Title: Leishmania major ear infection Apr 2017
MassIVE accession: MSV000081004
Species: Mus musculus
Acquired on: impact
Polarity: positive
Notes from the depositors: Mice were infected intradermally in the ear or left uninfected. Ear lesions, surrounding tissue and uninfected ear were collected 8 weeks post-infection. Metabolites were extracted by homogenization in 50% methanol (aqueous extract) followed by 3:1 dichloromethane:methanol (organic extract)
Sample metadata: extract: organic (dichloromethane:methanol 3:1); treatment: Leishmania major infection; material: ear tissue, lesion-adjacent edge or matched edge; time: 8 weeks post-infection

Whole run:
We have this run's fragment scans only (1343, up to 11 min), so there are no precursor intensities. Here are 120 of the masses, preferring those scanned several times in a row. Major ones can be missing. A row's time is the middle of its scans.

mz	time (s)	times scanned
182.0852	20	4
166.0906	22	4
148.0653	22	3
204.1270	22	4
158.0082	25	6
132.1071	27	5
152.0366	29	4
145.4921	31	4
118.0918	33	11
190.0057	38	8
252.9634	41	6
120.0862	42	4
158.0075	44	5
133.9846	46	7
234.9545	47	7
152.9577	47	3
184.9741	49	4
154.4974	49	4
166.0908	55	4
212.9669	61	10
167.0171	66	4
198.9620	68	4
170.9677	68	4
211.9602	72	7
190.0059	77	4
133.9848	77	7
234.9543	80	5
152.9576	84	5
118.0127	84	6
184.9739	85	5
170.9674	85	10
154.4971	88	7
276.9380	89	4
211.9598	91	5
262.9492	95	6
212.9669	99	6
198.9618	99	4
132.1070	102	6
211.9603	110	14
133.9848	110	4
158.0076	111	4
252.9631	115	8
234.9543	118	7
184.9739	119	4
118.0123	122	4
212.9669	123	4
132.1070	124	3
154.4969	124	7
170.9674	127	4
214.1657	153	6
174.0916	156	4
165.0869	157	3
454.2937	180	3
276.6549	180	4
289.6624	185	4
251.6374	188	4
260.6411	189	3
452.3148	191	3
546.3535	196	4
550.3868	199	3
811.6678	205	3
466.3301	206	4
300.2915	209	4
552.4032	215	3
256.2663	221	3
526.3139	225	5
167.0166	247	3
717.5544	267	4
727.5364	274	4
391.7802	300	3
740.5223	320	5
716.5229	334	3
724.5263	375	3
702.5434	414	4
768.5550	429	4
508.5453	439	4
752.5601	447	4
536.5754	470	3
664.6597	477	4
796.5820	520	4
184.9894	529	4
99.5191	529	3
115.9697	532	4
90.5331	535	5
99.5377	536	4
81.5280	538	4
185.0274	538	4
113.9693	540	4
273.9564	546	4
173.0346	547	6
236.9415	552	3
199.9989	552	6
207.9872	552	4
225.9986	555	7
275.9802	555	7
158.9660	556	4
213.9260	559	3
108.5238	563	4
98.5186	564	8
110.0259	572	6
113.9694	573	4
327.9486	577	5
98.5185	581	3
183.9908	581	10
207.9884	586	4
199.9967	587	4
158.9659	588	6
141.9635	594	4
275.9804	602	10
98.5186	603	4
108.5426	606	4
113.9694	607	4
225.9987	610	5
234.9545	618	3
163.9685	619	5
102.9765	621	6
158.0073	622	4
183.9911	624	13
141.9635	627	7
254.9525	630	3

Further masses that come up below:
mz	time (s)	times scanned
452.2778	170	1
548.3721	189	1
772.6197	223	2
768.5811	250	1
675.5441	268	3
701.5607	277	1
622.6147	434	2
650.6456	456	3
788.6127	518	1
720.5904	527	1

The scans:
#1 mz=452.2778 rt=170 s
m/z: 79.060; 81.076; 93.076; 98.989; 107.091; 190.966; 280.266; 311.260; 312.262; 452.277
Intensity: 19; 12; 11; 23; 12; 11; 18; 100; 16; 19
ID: lysophosphatidylethanolamine; LPE 16:1; C21H42NO7P; [M+H]+.
Fragment ions: m/z 452.277 precursor | m/z 311.260 C19H35O3+ (C2H8NO4P lost) | m/z 280.266 C18H34NO+ (C3H9O6P lost)

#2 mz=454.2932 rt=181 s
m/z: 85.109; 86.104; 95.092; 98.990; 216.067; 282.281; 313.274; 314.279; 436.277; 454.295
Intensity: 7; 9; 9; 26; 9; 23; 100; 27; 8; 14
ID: Lipid: LPE 16:0 (C21H44NO7P, [M+H]+).
Fragment ions: m/z 454.295 precursor | m/z 313.274 C19H37O3+ (C2H8NO4P lost) | m/z 282.281 C18H36NO+ (C3H9O6P lost)

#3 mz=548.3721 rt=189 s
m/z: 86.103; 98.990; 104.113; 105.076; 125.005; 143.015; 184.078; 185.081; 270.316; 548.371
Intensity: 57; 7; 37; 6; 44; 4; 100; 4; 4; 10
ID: A weak lead: LPC 20:2, C28H54NO7P, [M+H]+. Some main peaks are unassigned, so the spectrum may be mixed.

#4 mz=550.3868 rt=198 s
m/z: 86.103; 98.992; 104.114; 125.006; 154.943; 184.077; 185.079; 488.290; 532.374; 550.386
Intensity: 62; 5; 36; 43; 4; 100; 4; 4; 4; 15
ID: Likely formula C28H56NO7P ([M+H]+, ion C28H57NO7P+). Some main peaks are unassigned, so the spectrum may be mixed.

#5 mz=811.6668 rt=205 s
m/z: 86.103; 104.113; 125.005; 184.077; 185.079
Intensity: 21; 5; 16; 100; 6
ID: Likely formula C47H91N2O6P ([M+H]+, ion C47H92N2O6P+). Estimated probability 0.95.
Fragment ions: m/z 184.077 C12H10NO+

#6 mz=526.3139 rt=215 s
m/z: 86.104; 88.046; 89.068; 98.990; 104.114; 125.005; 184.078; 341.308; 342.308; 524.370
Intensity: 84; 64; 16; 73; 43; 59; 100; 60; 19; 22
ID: Likely formula C24H48NO9P ([M+H]+, ion C24H49NO9P+). Some main peaks are unassigned, so the spectrum may be mixed.

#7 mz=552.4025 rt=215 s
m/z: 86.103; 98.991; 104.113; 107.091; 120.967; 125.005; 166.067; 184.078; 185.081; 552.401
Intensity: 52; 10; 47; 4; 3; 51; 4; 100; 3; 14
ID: C28H58NO7P, seen as [M+H]+: LPC 20:0.
Fragment ions: m/z 552.401 precursor | m/z 184.078 C12H10NO+ | m/z 166.067 C12H8N+

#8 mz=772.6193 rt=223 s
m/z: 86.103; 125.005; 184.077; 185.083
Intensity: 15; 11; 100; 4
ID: [M+H]+ of PC O-36:2, C44H86NO7P. Estimated probability 0.93.
Fragment ions: m/z 184.077 C12H10NO+

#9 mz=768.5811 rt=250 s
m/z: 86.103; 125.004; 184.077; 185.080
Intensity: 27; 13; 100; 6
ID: [M+H]+ of PC O-36:4, C44H82NO7P. Estimated probability 0.91.
Fragment ions: m/z 184.077 C12H10NO+

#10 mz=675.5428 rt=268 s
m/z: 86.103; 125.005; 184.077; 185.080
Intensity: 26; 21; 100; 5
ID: Probably SM 32:1;O2, C37H75N2O6P, as [M+H]+. A better scan would help confirm this. Estimated probability 0.80.
Fragment ions: m/z 184.077 C12H10NO+

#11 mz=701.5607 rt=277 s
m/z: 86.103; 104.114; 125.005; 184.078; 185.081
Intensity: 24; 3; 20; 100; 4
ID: Probably SM 34:2;O2, C39H77N2O6P, as [M+H]+. A better scan would help confirm this. Estimated probability 0.86.
Fragment ions: m/z 184.078 C12H10NO+

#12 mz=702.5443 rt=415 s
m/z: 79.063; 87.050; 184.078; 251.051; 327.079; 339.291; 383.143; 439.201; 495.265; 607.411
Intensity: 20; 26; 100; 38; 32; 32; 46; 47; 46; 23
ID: Likely formula C39H76NO7P ([M+H]+, ion C39H77NO7P+).

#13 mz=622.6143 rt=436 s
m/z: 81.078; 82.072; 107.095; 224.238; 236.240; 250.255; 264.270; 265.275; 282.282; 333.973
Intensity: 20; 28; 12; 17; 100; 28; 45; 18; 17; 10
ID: [M+H]+ of Cer 40:1;O2, C40H79NO3 (rule-based lipid annotation).
Fragment ions: m/z 282.282 C18H36NO+ | m/z 264.270 C18H34N+ | m/z 250.255 C17H32N+ | m/z 236.240 C16H30N+ | m/z 224.238 C15H30N+

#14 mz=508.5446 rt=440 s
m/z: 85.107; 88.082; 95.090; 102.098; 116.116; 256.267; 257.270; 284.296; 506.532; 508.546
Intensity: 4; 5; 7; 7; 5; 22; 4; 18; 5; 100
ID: Likely formula C34H69NO ([M+H]+, ion C34H70NO+).

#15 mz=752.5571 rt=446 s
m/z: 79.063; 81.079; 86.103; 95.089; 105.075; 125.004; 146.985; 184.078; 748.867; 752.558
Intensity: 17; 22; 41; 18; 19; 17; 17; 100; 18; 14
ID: Likely formula C43H78NO7P ([M+H]+, ion C43H79NO7P+).

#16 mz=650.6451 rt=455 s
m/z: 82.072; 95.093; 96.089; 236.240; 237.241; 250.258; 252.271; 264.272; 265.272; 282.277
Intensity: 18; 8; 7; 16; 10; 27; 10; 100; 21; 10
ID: The fragments point to ceramide: Cer 18:1;O2/24:0, C42H83NO3, [M+H]+.
Fragment ions: m/z 264.272 C18H34N+ | m/z 252.271 C17H34N+ | m/z 236.240 C16H30N+

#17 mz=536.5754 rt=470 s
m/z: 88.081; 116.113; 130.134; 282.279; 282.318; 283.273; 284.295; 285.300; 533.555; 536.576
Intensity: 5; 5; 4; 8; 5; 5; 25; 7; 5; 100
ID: Likely formula C36H73NO ([M+H]+, ion C36H74NO+).

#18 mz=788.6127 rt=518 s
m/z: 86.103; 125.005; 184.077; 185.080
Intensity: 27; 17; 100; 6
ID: Probably PC 36:1, C44H86NO8P, as [M+H]+. A better scan would help confirm this. Estimated probability 0.78.
Fragment ions: m/z 184.077 C12H10NO+

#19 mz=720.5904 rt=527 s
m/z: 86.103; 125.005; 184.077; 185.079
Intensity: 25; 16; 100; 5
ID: Probably PC O-32:0, C40H82NO7P, as [M+H]+. Estimated probability 0.89.
Fragment ions: m/z 184.077 C12H10NO+

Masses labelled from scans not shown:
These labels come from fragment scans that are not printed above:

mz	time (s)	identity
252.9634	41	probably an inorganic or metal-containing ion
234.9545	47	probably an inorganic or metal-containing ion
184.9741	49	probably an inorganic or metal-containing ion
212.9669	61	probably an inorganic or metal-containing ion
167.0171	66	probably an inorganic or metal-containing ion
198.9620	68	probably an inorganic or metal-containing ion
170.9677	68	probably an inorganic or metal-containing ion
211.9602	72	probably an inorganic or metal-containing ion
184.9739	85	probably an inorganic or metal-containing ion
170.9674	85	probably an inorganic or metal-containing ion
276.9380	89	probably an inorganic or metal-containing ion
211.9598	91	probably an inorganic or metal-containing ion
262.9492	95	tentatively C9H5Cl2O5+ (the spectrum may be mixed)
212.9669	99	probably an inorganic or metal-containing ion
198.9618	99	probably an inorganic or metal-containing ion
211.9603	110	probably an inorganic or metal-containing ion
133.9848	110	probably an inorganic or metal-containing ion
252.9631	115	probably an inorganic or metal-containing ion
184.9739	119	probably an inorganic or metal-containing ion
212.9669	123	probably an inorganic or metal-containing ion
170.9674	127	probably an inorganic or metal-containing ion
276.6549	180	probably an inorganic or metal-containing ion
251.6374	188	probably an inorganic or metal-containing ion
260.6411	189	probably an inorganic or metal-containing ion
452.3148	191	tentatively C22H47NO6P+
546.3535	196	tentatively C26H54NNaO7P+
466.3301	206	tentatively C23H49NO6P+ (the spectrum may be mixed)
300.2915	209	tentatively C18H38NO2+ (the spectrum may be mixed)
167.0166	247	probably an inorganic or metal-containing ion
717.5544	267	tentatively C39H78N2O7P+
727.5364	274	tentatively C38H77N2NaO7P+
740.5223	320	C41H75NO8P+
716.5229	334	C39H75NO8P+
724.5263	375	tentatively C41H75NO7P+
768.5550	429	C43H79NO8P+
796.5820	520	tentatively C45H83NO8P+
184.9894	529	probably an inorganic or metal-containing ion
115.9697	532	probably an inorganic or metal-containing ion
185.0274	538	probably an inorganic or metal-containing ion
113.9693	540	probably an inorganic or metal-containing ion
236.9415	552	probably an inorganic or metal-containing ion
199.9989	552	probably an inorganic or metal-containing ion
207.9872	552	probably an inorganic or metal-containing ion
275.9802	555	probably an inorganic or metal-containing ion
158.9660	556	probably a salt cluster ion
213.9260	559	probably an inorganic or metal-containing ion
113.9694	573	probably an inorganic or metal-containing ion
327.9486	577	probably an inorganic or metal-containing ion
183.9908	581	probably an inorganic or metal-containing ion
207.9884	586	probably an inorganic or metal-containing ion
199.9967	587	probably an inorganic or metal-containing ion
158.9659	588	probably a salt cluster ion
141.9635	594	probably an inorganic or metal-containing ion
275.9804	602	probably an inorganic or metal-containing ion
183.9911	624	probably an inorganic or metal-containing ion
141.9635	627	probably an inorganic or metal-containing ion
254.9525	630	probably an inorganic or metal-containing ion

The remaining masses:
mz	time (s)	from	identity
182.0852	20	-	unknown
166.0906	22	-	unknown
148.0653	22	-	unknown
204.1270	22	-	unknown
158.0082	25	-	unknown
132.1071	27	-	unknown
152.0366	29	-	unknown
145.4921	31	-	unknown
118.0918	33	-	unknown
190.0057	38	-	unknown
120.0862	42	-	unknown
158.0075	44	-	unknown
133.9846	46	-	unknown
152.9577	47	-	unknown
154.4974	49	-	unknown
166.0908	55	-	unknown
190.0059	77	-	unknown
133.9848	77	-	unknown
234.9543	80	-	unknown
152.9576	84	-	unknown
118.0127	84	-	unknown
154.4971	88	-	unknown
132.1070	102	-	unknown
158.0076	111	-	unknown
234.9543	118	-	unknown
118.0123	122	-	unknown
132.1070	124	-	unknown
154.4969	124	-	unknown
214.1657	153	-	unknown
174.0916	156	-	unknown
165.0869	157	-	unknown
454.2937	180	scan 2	LPE 16:0, C21H44NO7P [M+H]+
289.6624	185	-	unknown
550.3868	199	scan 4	probably C28H56NO7P [M+H]+ (the spectrum may be mixed)
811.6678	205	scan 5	probably C47H91N2O6P [M+H]+
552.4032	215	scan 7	putatively LPC 20:0, C28H58NO7P [M+H]+
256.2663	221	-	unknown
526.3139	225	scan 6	probably C24H48NO9P [M+H]+ (the spectrum may be mixed)
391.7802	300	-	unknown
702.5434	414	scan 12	probably C39H76NO7P [M+H]+
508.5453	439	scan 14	probably C34H69NO [M+H]+
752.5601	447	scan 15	probably C43H78NO7P [M+H]+
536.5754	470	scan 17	probably C36H73NO [M+H]+
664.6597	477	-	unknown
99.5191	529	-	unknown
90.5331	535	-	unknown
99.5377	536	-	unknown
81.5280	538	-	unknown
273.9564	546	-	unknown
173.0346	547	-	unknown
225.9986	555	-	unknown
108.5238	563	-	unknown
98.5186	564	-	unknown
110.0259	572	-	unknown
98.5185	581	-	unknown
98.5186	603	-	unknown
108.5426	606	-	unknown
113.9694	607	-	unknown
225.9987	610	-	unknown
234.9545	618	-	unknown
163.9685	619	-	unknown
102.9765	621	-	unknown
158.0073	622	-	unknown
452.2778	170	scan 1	LPE 16:1, C21H42NO7P [M+H]+
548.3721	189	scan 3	tentatively LPC 20:2, C28H54NO7P [M+H]+ (the spectrum may be mixed)
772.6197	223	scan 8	PC O-36:2, C44H86NO7P [M+H]+
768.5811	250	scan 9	PC O-36:4, C44H82NO7P [M+H]+
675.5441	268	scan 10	likely SM 32:1;O2, C37H75N2O6P [M+H]+
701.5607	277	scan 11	likely SM 34:2;O2, C39H77N2O6P [M+H]+
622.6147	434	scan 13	Cer 40:1;O2, C40H79NO3 [M+H]+
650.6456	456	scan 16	Cer 18:1;O2/24:0, C42H83NO3 [M+H]+
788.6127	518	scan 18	likely PC 36:1, C44H86NO8P [M+H]+
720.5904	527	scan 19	likely PC O-32:0, C40H82NO7P [M+H]+

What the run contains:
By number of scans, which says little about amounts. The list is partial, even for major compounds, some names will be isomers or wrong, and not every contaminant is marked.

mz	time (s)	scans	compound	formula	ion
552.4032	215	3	putatively LPC 20:0	C28H58NO7P	[M+H]+
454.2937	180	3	LPE 16:0	C21H44NO7P	[M+H]+
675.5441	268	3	likely SM 32:1;O2	C37H75N2O6P	[M+H]+
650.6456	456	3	Cer 18:1;O2/24:0	C42H83NO3	[M+H]+
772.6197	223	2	PC O-36:2	C44H86NO7P	[M+H]+
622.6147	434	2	Cer 40:1;O2	C40H79NO3	[M+H]+
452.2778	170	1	LPE 16:1	C21H42NO7P	[M+H]+
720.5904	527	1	likely PC O-32:0	C40H82NO7P	[M+H]+
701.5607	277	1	likely SM 34:2;O2	C39H77N2O6P	[M+H]+
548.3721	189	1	tentatively LPC 20:2 (the spectrum may be mixed)	C28H54NO7P	[M+H]+
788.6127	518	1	likely PC 36:1	C44H86NO8P	[M+H]+
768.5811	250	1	PC O-36:4	C44H82NO7P	[M+H]+